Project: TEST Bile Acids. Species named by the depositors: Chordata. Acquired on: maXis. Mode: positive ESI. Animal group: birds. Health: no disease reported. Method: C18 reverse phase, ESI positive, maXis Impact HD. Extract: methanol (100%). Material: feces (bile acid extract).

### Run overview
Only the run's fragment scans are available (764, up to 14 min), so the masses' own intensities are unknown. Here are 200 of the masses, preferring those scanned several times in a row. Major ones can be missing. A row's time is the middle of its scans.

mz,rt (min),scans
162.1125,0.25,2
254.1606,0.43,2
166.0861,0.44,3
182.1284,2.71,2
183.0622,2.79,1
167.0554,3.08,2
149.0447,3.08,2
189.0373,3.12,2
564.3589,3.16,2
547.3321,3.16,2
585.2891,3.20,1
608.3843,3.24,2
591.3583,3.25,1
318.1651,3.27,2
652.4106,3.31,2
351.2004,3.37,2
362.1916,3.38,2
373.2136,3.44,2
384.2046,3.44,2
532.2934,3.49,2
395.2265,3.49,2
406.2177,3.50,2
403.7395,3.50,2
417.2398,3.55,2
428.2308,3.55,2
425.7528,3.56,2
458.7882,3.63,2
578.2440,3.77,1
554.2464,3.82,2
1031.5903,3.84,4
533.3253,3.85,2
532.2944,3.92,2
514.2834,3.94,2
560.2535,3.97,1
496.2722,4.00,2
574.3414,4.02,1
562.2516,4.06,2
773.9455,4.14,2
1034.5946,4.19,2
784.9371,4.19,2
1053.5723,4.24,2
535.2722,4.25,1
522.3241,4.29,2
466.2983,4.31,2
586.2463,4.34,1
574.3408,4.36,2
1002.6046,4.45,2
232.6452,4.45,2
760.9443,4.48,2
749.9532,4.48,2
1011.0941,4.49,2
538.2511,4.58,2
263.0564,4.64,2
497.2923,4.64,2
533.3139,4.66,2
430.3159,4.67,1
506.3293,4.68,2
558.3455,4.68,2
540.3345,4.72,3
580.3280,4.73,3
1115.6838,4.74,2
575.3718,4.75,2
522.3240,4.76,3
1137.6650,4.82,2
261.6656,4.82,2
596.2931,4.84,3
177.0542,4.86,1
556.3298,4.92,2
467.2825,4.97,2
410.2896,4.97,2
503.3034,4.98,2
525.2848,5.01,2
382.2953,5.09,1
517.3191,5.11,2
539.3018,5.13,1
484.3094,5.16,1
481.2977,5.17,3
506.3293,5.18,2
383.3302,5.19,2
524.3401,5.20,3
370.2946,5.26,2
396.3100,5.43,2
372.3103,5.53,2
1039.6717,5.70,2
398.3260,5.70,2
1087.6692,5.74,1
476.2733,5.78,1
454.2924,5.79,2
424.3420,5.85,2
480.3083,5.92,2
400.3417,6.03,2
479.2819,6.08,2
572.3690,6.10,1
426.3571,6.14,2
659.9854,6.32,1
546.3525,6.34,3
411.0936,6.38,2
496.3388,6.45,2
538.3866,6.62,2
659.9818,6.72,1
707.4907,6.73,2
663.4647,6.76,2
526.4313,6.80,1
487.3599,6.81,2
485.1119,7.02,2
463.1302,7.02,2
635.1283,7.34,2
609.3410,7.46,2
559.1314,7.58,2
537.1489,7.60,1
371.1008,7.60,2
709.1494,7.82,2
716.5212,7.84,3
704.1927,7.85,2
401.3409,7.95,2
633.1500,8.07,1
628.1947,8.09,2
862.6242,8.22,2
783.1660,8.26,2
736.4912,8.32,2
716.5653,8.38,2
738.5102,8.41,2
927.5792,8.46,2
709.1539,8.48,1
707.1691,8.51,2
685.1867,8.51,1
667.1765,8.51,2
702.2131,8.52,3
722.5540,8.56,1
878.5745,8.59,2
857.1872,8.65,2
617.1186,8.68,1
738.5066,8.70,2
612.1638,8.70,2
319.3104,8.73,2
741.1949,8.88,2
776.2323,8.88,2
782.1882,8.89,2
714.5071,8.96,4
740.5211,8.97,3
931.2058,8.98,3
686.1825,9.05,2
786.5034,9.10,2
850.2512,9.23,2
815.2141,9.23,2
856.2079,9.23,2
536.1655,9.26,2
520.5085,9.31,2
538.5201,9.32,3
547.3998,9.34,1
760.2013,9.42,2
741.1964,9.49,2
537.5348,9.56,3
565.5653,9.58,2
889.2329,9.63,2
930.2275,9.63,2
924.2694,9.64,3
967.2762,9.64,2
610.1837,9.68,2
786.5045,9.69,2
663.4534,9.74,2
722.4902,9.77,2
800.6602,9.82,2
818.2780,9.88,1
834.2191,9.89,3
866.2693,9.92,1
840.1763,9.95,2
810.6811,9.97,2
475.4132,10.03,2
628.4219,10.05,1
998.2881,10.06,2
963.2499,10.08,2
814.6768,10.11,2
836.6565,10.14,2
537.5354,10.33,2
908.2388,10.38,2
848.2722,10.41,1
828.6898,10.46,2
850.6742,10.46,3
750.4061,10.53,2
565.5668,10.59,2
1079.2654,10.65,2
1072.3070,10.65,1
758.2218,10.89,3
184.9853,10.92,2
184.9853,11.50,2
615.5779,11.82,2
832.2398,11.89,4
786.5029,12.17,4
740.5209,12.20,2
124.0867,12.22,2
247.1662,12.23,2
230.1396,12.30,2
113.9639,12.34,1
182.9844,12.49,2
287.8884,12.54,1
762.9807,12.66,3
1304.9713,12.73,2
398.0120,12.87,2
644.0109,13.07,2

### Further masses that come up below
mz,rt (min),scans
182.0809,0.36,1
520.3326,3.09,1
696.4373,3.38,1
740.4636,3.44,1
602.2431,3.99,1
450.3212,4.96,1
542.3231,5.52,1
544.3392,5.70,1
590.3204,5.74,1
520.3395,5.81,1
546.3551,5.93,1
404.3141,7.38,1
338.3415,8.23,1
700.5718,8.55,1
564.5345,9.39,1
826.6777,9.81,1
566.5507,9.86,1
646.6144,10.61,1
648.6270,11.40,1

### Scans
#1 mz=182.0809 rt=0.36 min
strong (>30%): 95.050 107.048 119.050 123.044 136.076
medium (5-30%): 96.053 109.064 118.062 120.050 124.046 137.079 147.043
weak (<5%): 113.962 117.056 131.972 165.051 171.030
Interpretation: C9H11NO3, seen as [M+H]+; assigned to Tyrosine, NC(Cc1ccc(O)cc1)C(=O)O. Class: Carboxylic acids and derivatives.
Chance of each structure for C9H11NO3 [M+H]+: Tyrosine, NC(Cc1ccc(O)cc1)C(=O)O 96% | other 4%
Peaks: 147.043 C9H7O2+ | 136.076 C8H10NO+ tyrosine immonium | 123.044 C7H7O2+ | 119.050 C8H7O+ | 109.064 C7H9O+

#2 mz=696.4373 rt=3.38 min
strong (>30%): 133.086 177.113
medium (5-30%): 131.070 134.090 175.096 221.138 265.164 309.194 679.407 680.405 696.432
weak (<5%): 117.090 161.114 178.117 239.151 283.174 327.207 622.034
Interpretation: Tentatively HO-PEG15-OH, OCCOCCOCCOCCOCCOCCOCCOCCOCCOCCOCCOCCOCCOCCOCCO (C30H62O16, [M+NH4]+). Class: Organooxygen compounds.
Chance of each structure for C30H62O16 [M+NH4]+: HO-PEG15-OH, OCCOCCOCCOCCOCCOCCOCCOCCOCCOCCOCCOCCOCCOCCOCCO 69% | other 31%
Peaks: 696.432 precursor | 680.405 C29H62NO16+ | 265.164 C12H25O6+ | 221.138 C10H21O5+ | 177.113 C8H17O4+ | 175.096 C8H15O4+ | 133.086 C6H13O3+ | 131.070 C6H11O3+

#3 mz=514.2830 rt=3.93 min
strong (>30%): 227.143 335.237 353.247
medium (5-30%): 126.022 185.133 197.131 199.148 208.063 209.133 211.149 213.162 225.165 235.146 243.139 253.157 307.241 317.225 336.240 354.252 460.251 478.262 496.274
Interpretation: Likely 7-oxo-taurodeoxycholate, CC(CCC(=O)NCCS(=O)(=O)O)C1CCC2C3C(=O)CC4CC(O)CCC4(C)C3CC(O)C12C (C26H43NO7S, [M+H]+).
Chance of each structure for C26H43NO7S [M+H]+: 7-oxo-taurodeoxycholate, CC(CCC(=O)NCCS(=O)(=O)O)C1CCC2C3C(=O)CC4CC(O)CCC4(C)C3CC(O)C12C 70% | other 30%
Peaks: 478.262 C26H40NO5S+ | 460.251 C26H38NO4S+ | 353.247 C24H33O2+ | 335.237 C24H31O+ | 317.225 C24H29+ | 307.241 C23H31+ | 253.157 C18H21O+ | 227.143 C16H19O+ | 209.133 C16H17+ | 208.063 C7H14NO4S+ | 199.148 C15H19+ | 185.133 C14H17+ | 126.022 C2H8NO3S+

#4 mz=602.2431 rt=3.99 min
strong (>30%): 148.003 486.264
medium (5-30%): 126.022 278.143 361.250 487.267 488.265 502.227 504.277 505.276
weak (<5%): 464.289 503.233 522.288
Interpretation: taurodeoxycholic acid 3-sulfate, CC(CCC(=O)NCCS(=O)(=O)O)C1CCC2C3CCC4CC(OS(=O)(=O)O)CCC4(C)C3CC(O)C12C or a close isomer (C26H45NO9S2, [M+Na]+). Class: Steroids and steroid derivatives.
Chance of each structure for C26H45NO9S2 [M+Na]+: taurodeoxycholic acid 3-sulfate, CC(CCC(=O)NCCS(=O)(=O)O)C1CCC2C3CCC4CC(OS(=O)(=O)O)CCC4(C)C3CC(O)C12C 35% | Taurochenodeoxycholic acid 3-sulfate, CC(CCC(=O)NCCS(=O)(=O)O)C1CCC2C3C(O)CC4CC(OS(=O)(=O)O)CCC4(C)C3CCC12C 8% | Taurochenodeoxycholic acid 7-sulfate, CC(CCC(=O)NCCS(=O)(=O)O)C1CCC2C3C(OS(=O)(=O)O)CC4CC(O)CCC4(C)C3CCC12C 5% | other 52%
Peaks: 505.276 C26H42NaO8+ | 488.265 C22H43NNaO7S+ | 486.264 C25H42O7S+• | 126.022 C2H8NO3S+

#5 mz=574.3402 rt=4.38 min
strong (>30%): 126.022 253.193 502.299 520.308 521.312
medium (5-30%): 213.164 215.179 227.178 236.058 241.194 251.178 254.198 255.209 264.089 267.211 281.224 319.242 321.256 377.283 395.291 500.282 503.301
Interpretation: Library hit: O=S(=O)(O)CCNC(=O)C(C)C(O)CCC(C)C1CCC2C3C(O)CC4CC(O)CCC4(C)C3CC(O)C12C; C29H51NO8S; [M+H]+.
Peaks: 520.308 C29H46NO5S+ | 502.299 C29H44NO4S+ | 377.283 C27H37O+ | 267.211 C20H27+ | 264.089 C10H18NO5S+ | 255.209 C19H27+ | 241.194 C18H25+ | 236.058 C8H14NO5S+ | 215.179 C16H23+ | 213.164 C16H21+ | 126.022 C2H8NO3S+

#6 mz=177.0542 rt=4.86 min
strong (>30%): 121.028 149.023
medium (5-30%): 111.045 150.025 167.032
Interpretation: Tentatively Monoethyl phthalate, CCOC(=O)c1ccccc1C(=O)O (C10H10O4, [M+H-H2O]+). Class: Benzene and substituted derivatives.
Chance of each structure for C10H10O4 [M+H-H2O]+: Monoethyl phthalate, CCOC(=O)c1ccccc1C(=O)O 59% | other 41%
Peaks: 149.023 C8H5O3+ | 121.028 C7H5O2+

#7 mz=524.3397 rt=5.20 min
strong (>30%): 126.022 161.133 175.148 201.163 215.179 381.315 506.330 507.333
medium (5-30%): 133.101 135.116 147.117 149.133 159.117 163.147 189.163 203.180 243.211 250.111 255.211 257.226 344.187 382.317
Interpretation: [M+H-H2O]+ of C29H51NO6S; a weak lead is 3alpha,7alpha-dihydroxy-5beta-cholestan-26-oyl taurine, CC(CCCC(C)C1CCC2C3C(O)CC4CC(O)CCC4(C)C3CCC12C)C(=O)NCCS(=O)(=O)O or something close to it.
Chance of each structure for C29H51NO6S [M+H-H2O]+: 3alpha,7alpha-dihydroxy-5beta-cholestan-26-oyl taurine, CC(CCCC(C)C1CCC2C3C(O)CC4CC(O)CCC4(C)C3CCC12C)C(=O)NCCS(=O)(=O)O 41% | other 59%
Peaks: 506.330 C29H48NO4S+ | 381.315 C27H41O+ | 257.226 C19H29+ | 250.111 C10H20NO4S+ | 243.211 C18H27+ | 215.179 C16H23+ | 203.180 C15H23+ | 201.163 C15H21+ | 189.163 C14H21+ | 175.148 C13H19+ | 163.147 C12H19+ | 161.133 C12H17+ | 159.117 C12H15+ | 149.133 C11H17+ | 147.117 C11H15+ | 135.116 C10H15+ | 133.101 C10H13+ | 126.022 C2H8NO3S+

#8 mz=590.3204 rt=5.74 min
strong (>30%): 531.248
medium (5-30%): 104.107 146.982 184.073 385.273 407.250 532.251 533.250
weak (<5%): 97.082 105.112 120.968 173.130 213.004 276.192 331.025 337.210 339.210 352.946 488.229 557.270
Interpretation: Tentatively the lipid LPC 22:6 (C30H50NO7P, [M+Na]+).
Peaks: 531.248 C27H41NaO7P+ | 385.273 C25H37O3+ | 146.982 C2H5NaO4P+ | 104.107 C5H14NO+

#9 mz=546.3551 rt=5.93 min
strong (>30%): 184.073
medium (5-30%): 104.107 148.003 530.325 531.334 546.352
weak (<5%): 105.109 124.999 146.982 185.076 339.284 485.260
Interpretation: Probably LPC 20:3, C28H52NO7P, as [M+H]+.
Peaks: 546.352 precursor | 184.073 C5H15NO4P+ | 124.999 C2H6O4P+ | 104.107 C5H14NO+

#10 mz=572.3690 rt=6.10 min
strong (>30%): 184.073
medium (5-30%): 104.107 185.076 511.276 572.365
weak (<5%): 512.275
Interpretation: lysophosphatidylcholine; LPC 22:4; C30H54NO7P; [M+H]+.
Peaks: 572.365 precursor | 184.073 C5H15NO4P+ | 104.107 C5H14NO+

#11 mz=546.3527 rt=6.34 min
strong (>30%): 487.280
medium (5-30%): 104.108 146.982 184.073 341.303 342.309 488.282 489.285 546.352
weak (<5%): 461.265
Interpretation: LPC 18:0, C26H54NO7P, [M+Na]+ (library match). Belongs to lysophosphatidylcholine.
Peaks: 546.352 precursor | 487.280 C23H45NaO7P+ | 341.303 C21H41O3+ | 146.982 C2H5NaO4P+ | 104.108 C5H14NO+

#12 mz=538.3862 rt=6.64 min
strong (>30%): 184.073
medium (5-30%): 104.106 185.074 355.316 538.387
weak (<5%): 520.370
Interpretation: lysophosphatidylcholine; LPC 19:0; C27H56NO7P; [M+H]+.
Peaks: 538.387 precursor | 184.073 C5H15NO4P+ | 104.106 C5H14NO+

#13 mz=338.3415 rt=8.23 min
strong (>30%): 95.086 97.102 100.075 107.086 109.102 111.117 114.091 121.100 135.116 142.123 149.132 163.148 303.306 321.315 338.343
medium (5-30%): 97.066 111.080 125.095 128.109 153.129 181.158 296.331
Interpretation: Tentatively the lipid FA 22:1 amide (C22H43NO, [M+H]+).
Peaks: 338.343 precursor | 321.315 C22H41O+ | 296.331 C20H42N+ | 181.158 C12H21O+ | 163.148 C12H19+ | 149.132 C11H17+ | 142.123 C8H16NO+ | 135.116 C10H15+ | 121.100 C9H13+ | 114.091 C6H12NO+ | 111.117 C8H15+ | 111.080 C7H11O+ | 107.086 C8H11+ | 100.075 C5H10NO+ | 97.102 C7H13+ | 95.086 C7H11+

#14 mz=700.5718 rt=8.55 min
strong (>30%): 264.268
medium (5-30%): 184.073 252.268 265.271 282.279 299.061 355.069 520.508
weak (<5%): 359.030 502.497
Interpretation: Lipid: HexCer 18:1;O2/16:0 (C40H77NO8, [M+H]+).
Peaks: 520.508 C34H66NO2+ | 282.279 C18H36NO+ | 264.268 C18H34N+ | 252.268 C17H34N+

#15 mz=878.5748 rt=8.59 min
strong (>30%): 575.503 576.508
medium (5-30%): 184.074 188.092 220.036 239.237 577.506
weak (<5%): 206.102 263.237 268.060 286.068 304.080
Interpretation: [M+H]+ of C45H84NO13P; a weak lead is CCCCCC=CCC=CCCCCCCCC(=O)OC(COC(=O)CCCCCCCCCCCCCCC)COP(=O)(O)OCCNCC1(O)OCC(O)C(O)C1O or something close to it. Class: Glycerophospholipids.
Peaks: 575.503 C37H67O4+ | 286.068 C8H17NO8P+ | 239.237 C16H31O+ | 220.036 C7H11NO5P+ | 206.102 C8H16NO5+ | 188.092 C8H14NO4+ | 184.074 C5H15NO4P+

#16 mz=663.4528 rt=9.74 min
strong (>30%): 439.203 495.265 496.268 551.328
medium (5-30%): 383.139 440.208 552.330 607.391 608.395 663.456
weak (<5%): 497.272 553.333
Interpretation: Level 2: Tris(2,4-di-tert-butylphenyl)phosphate | C42H63O4P | [M+H]+ | CC(C)(C)c1ccc(OP(=O)(Oc2ccc(C(C)(C)C)cc2C(C)(C)C)Oc2ccc(C(C)(C)C)cc2C(C)(C)C)c(C(C)(C)C)c1.
Peaks: 663.456 precursor | 607.391 C38H56O4P+ | 551.328 C34H48O4P+ | 495.265 C30H40O4P+ | 439.203 C26H32O4P+ | 383.139 C22H24O4P+

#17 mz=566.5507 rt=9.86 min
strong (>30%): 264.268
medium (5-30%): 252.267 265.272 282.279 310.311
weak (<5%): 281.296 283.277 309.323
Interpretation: Lipid: Cer 18:1;O2/18:0 (C36H71NO3, [M+H]+).
Peaks: 310.311 C20H40NO+ | 282.279 C18H36NO+ | 264.268 C18H34N+

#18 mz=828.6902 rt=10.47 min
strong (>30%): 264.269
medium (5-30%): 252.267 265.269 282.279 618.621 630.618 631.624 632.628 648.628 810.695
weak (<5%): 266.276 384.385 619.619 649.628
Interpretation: Lipid HexCer 42:1;O3 (C48H93NO9, [M+H]+); chains and positions are not fixed.
Peaks: 648.628 C42H82NO3+ | 630.618 C42H80NO2+ | 282.279 C18H36NO+ | 264.269 C18H34N+

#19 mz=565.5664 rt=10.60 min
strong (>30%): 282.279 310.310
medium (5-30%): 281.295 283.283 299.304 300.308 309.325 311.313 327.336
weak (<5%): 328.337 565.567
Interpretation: Likely N-[2-(hexadecanoylamino)ethyl]octadecanamide, CCCCCCCCCCCCCCCCCC(=O)NCCNC(=O)CCCCCCCCCCCCCCC or a close isomer (C36H72N2O2, [M+H]+).
Peaks: 565.567 precursor | 327.336 C20H43N2O+ | 310.310 C20H40NO+ | 282.279 C18H36NO+ | 281.295 C18H37N2+

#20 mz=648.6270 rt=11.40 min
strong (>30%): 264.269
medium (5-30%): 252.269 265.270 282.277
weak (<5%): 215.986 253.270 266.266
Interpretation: ceramide; Cer 18:1;O2/24:1; C42H81NO3; [M+H]+.
Peaks: 264.269 C18H34N+

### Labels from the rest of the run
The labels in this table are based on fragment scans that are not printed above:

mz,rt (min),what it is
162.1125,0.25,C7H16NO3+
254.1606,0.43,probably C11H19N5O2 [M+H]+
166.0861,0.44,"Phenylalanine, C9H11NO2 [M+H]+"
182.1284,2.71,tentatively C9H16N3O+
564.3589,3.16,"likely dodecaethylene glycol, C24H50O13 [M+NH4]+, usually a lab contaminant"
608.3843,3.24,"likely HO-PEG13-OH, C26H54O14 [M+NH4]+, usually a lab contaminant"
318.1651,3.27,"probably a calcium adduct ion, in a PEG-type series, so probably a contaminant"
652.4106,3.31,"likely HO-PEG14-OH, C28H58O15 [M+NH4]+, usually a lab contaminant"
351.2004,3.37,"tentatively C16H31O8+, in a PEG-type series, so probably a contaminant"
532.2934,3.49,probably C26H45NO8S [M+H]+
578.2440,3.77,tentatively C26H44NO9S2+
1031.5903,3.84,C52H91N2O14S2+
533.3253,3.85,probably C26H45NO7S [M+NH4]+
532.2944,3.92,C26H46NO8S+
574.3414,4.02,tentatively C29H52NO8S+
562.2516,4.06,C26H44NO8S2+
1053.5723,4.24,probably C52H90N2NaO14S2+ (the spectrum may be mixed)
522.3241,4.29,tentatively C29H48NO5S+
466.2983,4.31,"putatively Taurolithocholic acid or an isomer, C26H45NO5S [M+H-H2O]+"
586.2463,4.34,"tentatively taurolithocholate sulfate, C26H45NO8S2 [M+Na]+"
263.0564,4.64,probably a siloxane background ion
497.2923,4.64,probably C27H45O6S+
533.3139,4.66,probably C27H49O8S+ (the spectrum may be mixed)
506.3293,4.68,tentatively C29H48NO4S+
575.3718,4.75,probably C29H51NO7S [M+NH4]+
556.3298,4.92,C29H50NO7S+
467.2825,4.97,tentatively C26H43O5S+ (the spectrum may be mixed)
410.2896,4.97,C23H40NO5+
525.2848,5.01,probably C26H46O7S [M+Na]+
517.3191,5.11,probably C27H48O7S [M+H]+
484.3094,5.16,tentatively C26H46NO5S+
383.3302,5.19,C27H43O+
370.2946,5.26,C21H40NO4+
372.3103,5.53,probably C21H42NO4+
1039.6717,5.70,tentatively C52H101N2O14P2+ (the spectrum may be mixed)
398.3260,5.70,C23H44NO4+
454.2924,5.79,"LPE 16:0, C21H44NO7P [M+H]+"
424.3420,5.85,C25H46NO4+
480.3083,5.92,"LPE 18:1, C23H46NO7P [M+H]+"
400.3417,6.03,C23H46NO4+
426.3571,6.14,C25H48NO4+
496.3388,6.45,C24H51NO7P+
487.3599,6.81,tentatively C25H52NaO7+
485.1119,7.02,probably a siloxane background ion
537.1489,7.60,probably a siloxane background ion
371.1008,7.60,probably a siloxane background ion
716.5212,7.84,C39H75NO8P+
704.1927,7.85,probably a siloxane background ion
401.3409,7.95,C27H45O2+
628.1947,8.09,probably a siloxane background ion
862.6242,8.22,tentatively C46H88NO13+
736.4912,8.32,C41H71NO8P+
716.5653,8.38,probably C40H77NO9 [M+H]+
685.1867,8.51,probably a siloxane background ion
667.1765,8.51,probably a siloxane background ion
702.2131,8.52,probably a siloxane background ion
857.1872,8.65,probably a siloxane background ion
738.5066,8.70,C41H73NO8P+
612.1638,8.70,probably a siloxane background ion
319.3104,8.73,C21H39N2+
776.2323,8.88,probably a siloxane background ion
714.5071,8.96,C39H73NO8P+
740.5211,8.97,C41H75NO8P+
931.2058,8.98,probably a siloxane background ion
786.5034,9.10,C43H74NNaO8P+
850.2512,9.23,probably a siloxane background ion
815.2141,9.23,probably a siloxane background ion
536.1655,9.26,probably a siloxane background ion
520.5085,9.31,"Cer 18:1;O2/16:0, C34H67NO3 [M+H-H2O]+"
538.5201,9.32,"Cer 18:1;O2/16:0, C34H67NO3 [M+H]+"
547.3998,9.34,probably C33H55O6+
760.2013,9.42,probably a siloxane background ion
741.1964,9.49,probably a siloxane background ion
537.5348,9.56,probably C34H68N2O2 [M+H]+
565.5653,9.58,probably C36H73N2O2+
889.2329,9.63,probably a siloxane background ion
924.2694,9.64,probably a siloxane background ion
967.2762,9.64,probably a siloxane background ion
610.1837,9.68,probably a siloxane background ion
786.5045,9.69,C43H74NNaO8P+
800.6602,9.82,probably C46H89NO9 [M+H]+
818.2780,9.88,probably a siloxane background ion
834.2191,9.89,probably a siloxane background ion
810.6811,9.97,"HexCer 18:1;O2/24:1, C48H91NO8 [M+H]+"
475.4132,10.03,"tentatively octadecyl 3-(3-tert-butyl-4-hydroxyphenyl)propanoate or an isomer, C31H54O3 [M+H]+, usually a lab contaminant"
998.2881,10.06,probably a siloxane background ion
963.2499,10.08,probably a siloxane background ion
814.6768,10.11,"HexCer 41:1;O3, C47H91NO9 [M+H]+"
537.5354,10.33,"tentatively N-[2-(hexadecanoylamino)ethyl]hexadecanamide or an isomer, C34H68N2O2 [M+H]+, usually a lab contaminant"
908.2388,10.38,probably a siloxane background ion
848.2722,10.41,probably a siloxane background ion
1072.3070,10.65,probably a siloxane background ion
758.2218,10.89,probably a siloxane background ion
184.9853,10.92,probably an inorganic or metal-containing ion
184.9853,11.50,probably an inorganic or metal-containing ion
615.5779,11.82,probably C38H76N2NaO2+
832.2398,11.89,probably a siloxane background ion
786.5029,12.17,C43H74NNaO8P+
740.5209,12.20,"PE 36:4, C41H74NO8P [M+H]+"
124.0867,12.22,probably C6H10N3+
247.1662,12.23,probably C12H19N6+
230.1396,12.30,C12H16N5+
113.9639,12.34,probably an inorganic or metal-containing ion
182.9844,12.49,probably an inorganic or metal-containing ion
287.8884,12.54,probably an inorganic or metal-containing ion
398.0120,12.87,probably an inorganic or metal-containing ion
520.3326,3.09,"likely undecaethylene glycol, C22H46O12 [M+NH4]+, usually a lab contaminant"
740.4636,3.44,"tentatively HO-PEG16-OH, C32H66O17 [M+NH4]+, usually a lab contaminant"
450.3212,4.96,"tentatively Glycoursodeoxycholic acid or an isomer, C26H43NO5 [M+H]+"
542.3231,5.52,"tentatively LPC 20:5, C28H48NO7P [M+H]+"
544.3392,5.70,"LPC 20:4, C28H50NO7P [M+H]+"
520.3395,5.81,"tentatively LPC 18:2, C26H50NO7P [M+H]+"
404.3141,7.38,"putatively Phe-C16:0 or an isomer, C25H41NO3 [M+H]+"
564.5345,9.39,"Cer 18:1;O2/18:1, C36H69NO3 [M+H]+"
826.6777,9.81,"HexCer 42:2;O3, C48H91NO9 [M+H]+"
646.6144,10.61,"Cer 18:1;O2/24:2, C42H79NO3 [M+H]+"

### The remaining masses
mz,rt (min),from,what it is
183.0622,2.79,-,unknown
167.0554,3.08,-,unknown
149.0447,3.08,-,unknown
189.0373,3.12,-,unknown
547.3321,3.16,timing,"probably [M+H]+ of the molecule that gives 564.3589 (likely dodecaethylene glycol), usually a lab contaminant"
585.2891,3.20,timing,"probably [M+K]+ of the molecule that gives 564.3589 (likely dodecaethylene glycol), usually a lab contaminant"
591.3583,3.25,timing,"probably [M+H]+ of the molecule that gives 608.3843 (likely HO-PEG13-OH), usually a lab contaminant"
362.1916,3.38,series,"likely a PEG-type polymer or detergent, in a series with steps of C2H4O"
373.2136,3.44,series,"likely a PEG-type polymer or detergent, in a series with steps of C2H4O"
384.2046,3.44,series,"likely a PEG-type polymer or detergent, in a series with steps of C2H4O"
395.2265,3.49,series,"likely a PEG-type polymer or detergent, in a series with steps of C2H4O"
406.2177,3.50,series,"likely a PEG-type polymer or detergent, in a series with steps of C2H4O"
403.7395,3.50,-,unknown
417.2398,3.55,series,"likely a PEG-type polymer or detergent, in a series with steps of C2H4O"
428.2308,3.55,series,"likely a PEG-type polymer or detergent, in a series with steps of C2H4O"
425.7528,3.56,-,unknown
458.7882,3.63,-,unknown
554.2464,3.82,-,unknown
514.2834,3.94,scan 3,"likely 7-oxo-taurodeoxycholate, C26H43NO7S [M+H]+"
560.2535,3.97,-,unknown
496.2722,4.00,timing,probably [M+H-H2O]+ of the molecule that gives 514.2834 (likely 7-oxo-taurodeoxycholate)
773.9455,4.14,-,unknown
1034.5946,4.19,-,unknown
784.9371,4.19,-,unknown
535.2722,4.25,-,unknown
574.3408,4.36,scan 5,"putatively CC(CCC(O)C(C)C(=O)NCCS(=O)(=O)O)C1CCC2C3C(O)CC4CC(O)CCC4(C)C3CC(O)C12C, C29H51NO8S [M+H]+"
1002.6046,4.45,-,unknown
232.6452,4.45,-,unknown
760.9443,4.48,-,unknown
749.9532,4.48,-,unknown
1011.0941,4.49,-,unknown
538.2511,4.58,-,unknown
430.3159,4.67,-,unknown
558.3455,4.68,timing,probably [M+H]+ of the molecule that gives 575.3718 (C29H51NO7S)
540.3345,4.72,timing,probably [M+H-H2O]+ of the molecule that gives 575.3718 (C29H51NO7S)
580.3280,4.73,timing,probably [M+Na]+ of the molecule that gives 575.3718 (C29H51NO7S)
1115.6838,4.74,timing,probably [2M+H]+ of the molecule that gives 575.3718 (C29H51NO7S)
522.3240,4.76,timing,probably [M+H-2H2O]+ of the molecule that gives 575.3718 (C29H51NO7S)
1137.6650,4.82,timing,probably [2M+Na]+ of the molecule that gives 575.3718 (C29H51NO7S)
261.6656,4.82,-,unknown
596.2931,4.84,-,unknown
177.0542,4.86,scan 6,"tentatively Monoethyl phthalate, C10H10O4 [M+H-H2O]+, usually a lab contaminant"
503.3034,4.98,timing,probably [M+H]+ of the molecule that gives 525.2848 (C26H46O7S)
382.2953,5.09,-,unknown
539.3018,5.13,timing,probably [M+Na]+ of the molecule that gives 517.3191 (C27H48O7S)
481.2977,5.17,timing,probably [M+H-2H2O]+ of the molecule that gives 517.3191 (C27H48O7S)
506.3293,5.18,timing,probably [M+H-2H2O]+ of the molecule that gives 524.3401 (C29H51NO6S)
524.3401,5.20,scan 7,"tentatively 3alpha,7alpha-dihydroxy-5beta-cholestan-26-oyl taurine or an isomer, C29H51NO6S [M+H-H2O]+"
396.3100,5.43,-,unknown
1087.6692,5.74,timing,probably [2M+H]+ of the molecule that gives 544.3392 (LPC 20:4)
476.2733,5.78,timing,probably [M+Na]+ of the molecule that gives 454.2924 (LPE 16:0)
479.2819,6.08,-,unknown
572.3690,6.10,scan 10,"LPC 22:4, C30H54NO7P [M+H]+"
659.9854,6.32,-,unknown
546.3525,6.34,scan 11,"putatively LPC 18:0, C26H54NO7P [M+Na]+"
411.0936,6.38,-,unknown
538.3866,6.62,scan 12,"LPC 19:0, C27H56NO7P [M+H]+"
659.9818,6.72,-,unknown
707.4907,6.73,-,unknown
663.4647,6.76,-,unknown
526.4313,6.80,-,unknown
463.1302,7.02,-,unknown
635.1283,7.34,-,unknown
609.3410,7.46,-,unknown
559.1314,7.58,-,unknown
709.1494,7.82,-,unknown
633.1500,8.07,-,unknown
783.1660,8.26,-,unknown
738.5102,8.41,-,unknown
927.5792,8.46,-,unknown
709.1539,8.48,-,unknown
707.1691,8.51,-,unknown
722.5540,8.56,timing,probably [M+Na]+ of the molecule that gives 700.5718 (HexCer 18:1;O2/16:0)
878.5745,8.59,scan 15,"tentatively CCCCCC=CCC=CCCCCCCCC(=O)OC(COC(=O)CCCCCCCCCCCCCCC)COP(=O)(O)OCCNCC1(O)OCC(O)C(O)C1O or an isomer, C45H84NO13P [M+H]+"
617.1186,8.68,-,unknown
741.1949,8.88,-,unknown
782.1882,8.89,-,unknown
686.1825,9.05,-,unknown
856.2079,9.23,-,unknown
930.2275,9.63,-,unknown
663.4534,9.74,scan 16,"putatively Tris(2,4-di-tert-butylphenyl)phosphate, C42H63O4P [M+H]+, usually a lab contaminant"
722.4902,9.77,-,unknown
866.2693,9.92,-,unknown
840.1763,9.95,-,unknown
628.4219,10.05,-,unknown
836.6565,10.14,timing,probably [M+Na]+ of the molecule that gives 814.6768 (HexCer 41:1;O3)
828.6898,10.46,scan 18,"HexCer 42:1;O3, C48H93NO9 [M+H]+"
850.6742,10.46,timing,probably [M+Na]+ of the molecule that gives 828.6898 (HexCer 42:1;O3)
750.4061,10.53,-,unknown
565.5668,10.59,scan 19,"likely N-[2-(hexadecanoylamino)ethyl]octadecanamide or an isomer, C36H72N2O2 [M+H]+, usually a lab contaminant"
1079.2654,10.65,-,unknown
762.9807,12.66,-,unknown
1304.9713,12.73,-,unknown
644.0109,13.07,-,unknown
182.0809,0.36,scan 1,"Tyrosine, C9H11NO3 [M+H]+"
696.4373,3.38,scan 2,"tentatively HO-PEG15-OH, C30H62O16 [M+NH4]+, usually a lab contaminant"
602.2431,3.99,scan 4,"taurodeoxycholic acid 3-sulfate or an isomer, C26H45NO9S2 [M+Na]+"
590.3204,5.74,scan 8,"tentatively LPC 22:6, C30H50NO7P [M+Na]+"
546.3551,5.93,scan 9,"likely LPC 20:3, C28H52NO7P [M+H]+"
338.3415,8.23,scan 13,"tentatively FA 22:1 amide, C22H43NO [M+H]+, usually a lab contaminant"
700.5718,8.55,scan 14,"HexCer 18:1;O2/16:0, C40H77NO8 [M+H]+"
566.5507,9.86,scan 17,"Cer 18:1;O2/18:0, C36H71NO3 [M+H]+"
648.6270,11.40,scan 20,"Cer 18:1;O2/24:1, C42H81NO3 [M+H]+"

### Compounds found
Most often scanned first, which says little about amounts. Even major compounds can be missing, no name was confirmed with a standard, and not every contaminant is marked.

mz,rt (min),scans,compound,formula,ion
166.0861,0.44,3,Phenylalanine,C9H11NO2,[M+H]+
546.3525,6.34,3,putatively LPC 18:0,C26H54NO7P,[M+Na]+
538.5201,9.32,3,Cer 18:1;O2/16:0,C34H67NO3,[M+H]+
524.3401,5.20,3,"tentatively 3alpha,7alpha-dihydroxy-5beta-cholestan-26-oyl taurine or an isomer",C29H51NO6S,[M+H-H2O]+
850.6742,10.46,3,HexCer 42:1;O3,C48H93NO9,probably [M+Na]+
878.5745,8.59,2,tentatively CCCCCC=CCC=CCCCCCCCC(=O)OC(COC(=O)CCCCCCCCCCCCCCC)COP(=O)(O)OCCNCC1(O)OCC(O)C(O)C1O or an isomer,C45H84NO13P,[M+H]+
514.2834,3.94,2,likely 7-oxo-taurodeoxycholate,C26H43NO7S,[M+H]+
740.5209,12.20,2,PE 36:4,C41H74NO8P,[M+H]+
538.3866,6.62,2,LPC 19:0,C27H56NO7P,[M+H]+
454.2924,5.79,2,LPE 16:0,C21H44NO7P,[M+H]+
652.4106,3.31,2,"likely HO-PEG14-OH, usually a lab contaminant",C28H58O15,[M+NH4]+
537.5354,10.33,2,"tentatively N-[2-(hexadecanoylamino)ethyl]hexadecanamide or an isomer, usually a lab contaminant",C34H68N2O2,[M+H]+
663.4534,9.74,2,"putatively Tris(2,4-di-tert-butylphenyl)phosphate, usually a lab contaminant",C42H63O4P,[M+H]+
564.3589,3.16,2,"likely dodecaethylene glycol, usually a lab contaminant",C24H50O13,[M+NH4]+
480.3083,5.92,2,LPE 18:1,C23H46NO7P,[M+H]+
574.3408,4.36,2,putatively CC(CCC(O)C(C)C(=O)NCCS(=O)(=O)O)C1CCC2C3C(O)CC4CC(O)CCC4(C)C3CC(O)C12C,C29H51NO8S,[M+H]+
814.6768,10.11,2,HexCer 41:1;O3,C47H91NO9,[M+H]+
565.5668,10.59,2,"likely N-[2-(hexadecanoylamino)ethyl]octadecanamide or an isomer, usually a lab contaminant",C36H72N2O2,[M+H]+
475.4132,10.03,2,"tentatively octadecyl 3-(3-tert-butyl-4-hydroxyphenyl)propanoate or an isomer, usually a lab contaminant",C31H54O3,[M+H]+
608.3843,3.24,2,"likely HO-PEG13-OH, usually a lab contaminant",C26H54O14,[M+NH4]+
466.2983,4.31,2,putatively Taurolithocholic acid or an isomer,C26H45NO5S,[M+H-H2O]+
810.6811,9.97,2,HexCer 18:1;O2/24:1,C48H91NO8,[M+H]+
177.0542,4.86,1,"tentatively Monoethyl phthalate, usually a lab contaminant",C10H10O4,[M+H-H2O]+
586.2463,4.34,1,tentatively taurolithocholate sulfate,C26H45NO8S2,[M+Na]+
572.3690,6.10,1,LPC 22:4,C30H54NO7P,[M+H]+
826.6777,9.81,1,HexCer 42:2;O3,C48H91NO9,[M+H]+
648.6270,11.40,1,Cer 18:1;O2/24:1,C42H81NO3,[M+H]+
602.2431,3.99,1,taurodeoxycholic acid 3-sulfate or an isomer,C26H45NO9S2,[M+Na]+
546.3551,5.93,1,likely LPC 20:3,C28H52NO7P,[M+H]+
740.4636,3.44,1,"tentatively HO-PEG16-OH, usually a lab contaminant",C32H66O17,[M+NH4]+
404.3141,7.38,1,putatively Phe-C16:0 or an isomer,C25H41NO3,[M+H]+
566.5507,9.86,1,Cer 18:1;O2/18:0,C36H71NO3,[M+H]+
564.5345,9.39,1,Cer 18:1;O2/18:1,C36H69NO3,[M+H]+
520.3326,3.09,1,"likely undecaethylene glycol, usually a lab contaminant",C22H46O12,[M+NH4]+
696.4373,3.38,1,"tentatively HO-PEG15-OH, usually a lab contaminant",C30H62O16,[M+NH4]+
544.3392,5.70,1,LPC 20:4,C28H50NO7P,[M+H]+
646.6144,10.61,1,Cer 18:1;O2/24:2,C42H79NO3,[M+H]+
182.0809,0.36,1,Tyrosine,C9H11NO3,[M+H]+
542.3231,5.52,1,tentatively LPC 20:5,C28H48NO7P,[M+H]+
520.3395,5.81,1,tentatively LPC 18:2,C26H50NO7P,[M+H]+
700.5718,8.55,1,HexCer 18:1;O2/16:0,C40H77NO8,[M+H]+
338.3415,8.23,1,"tentatively FA 22:1 amide, usually a lab contaminant",C22H43NO,[M+H]+
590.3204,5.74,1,tentatively LPC 22:6,C30H50NO7P,[M+Na]+
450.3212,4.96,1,tentatively Glycoursodeoxycholic acid or an isomer,C26H43NO5,[M+H]+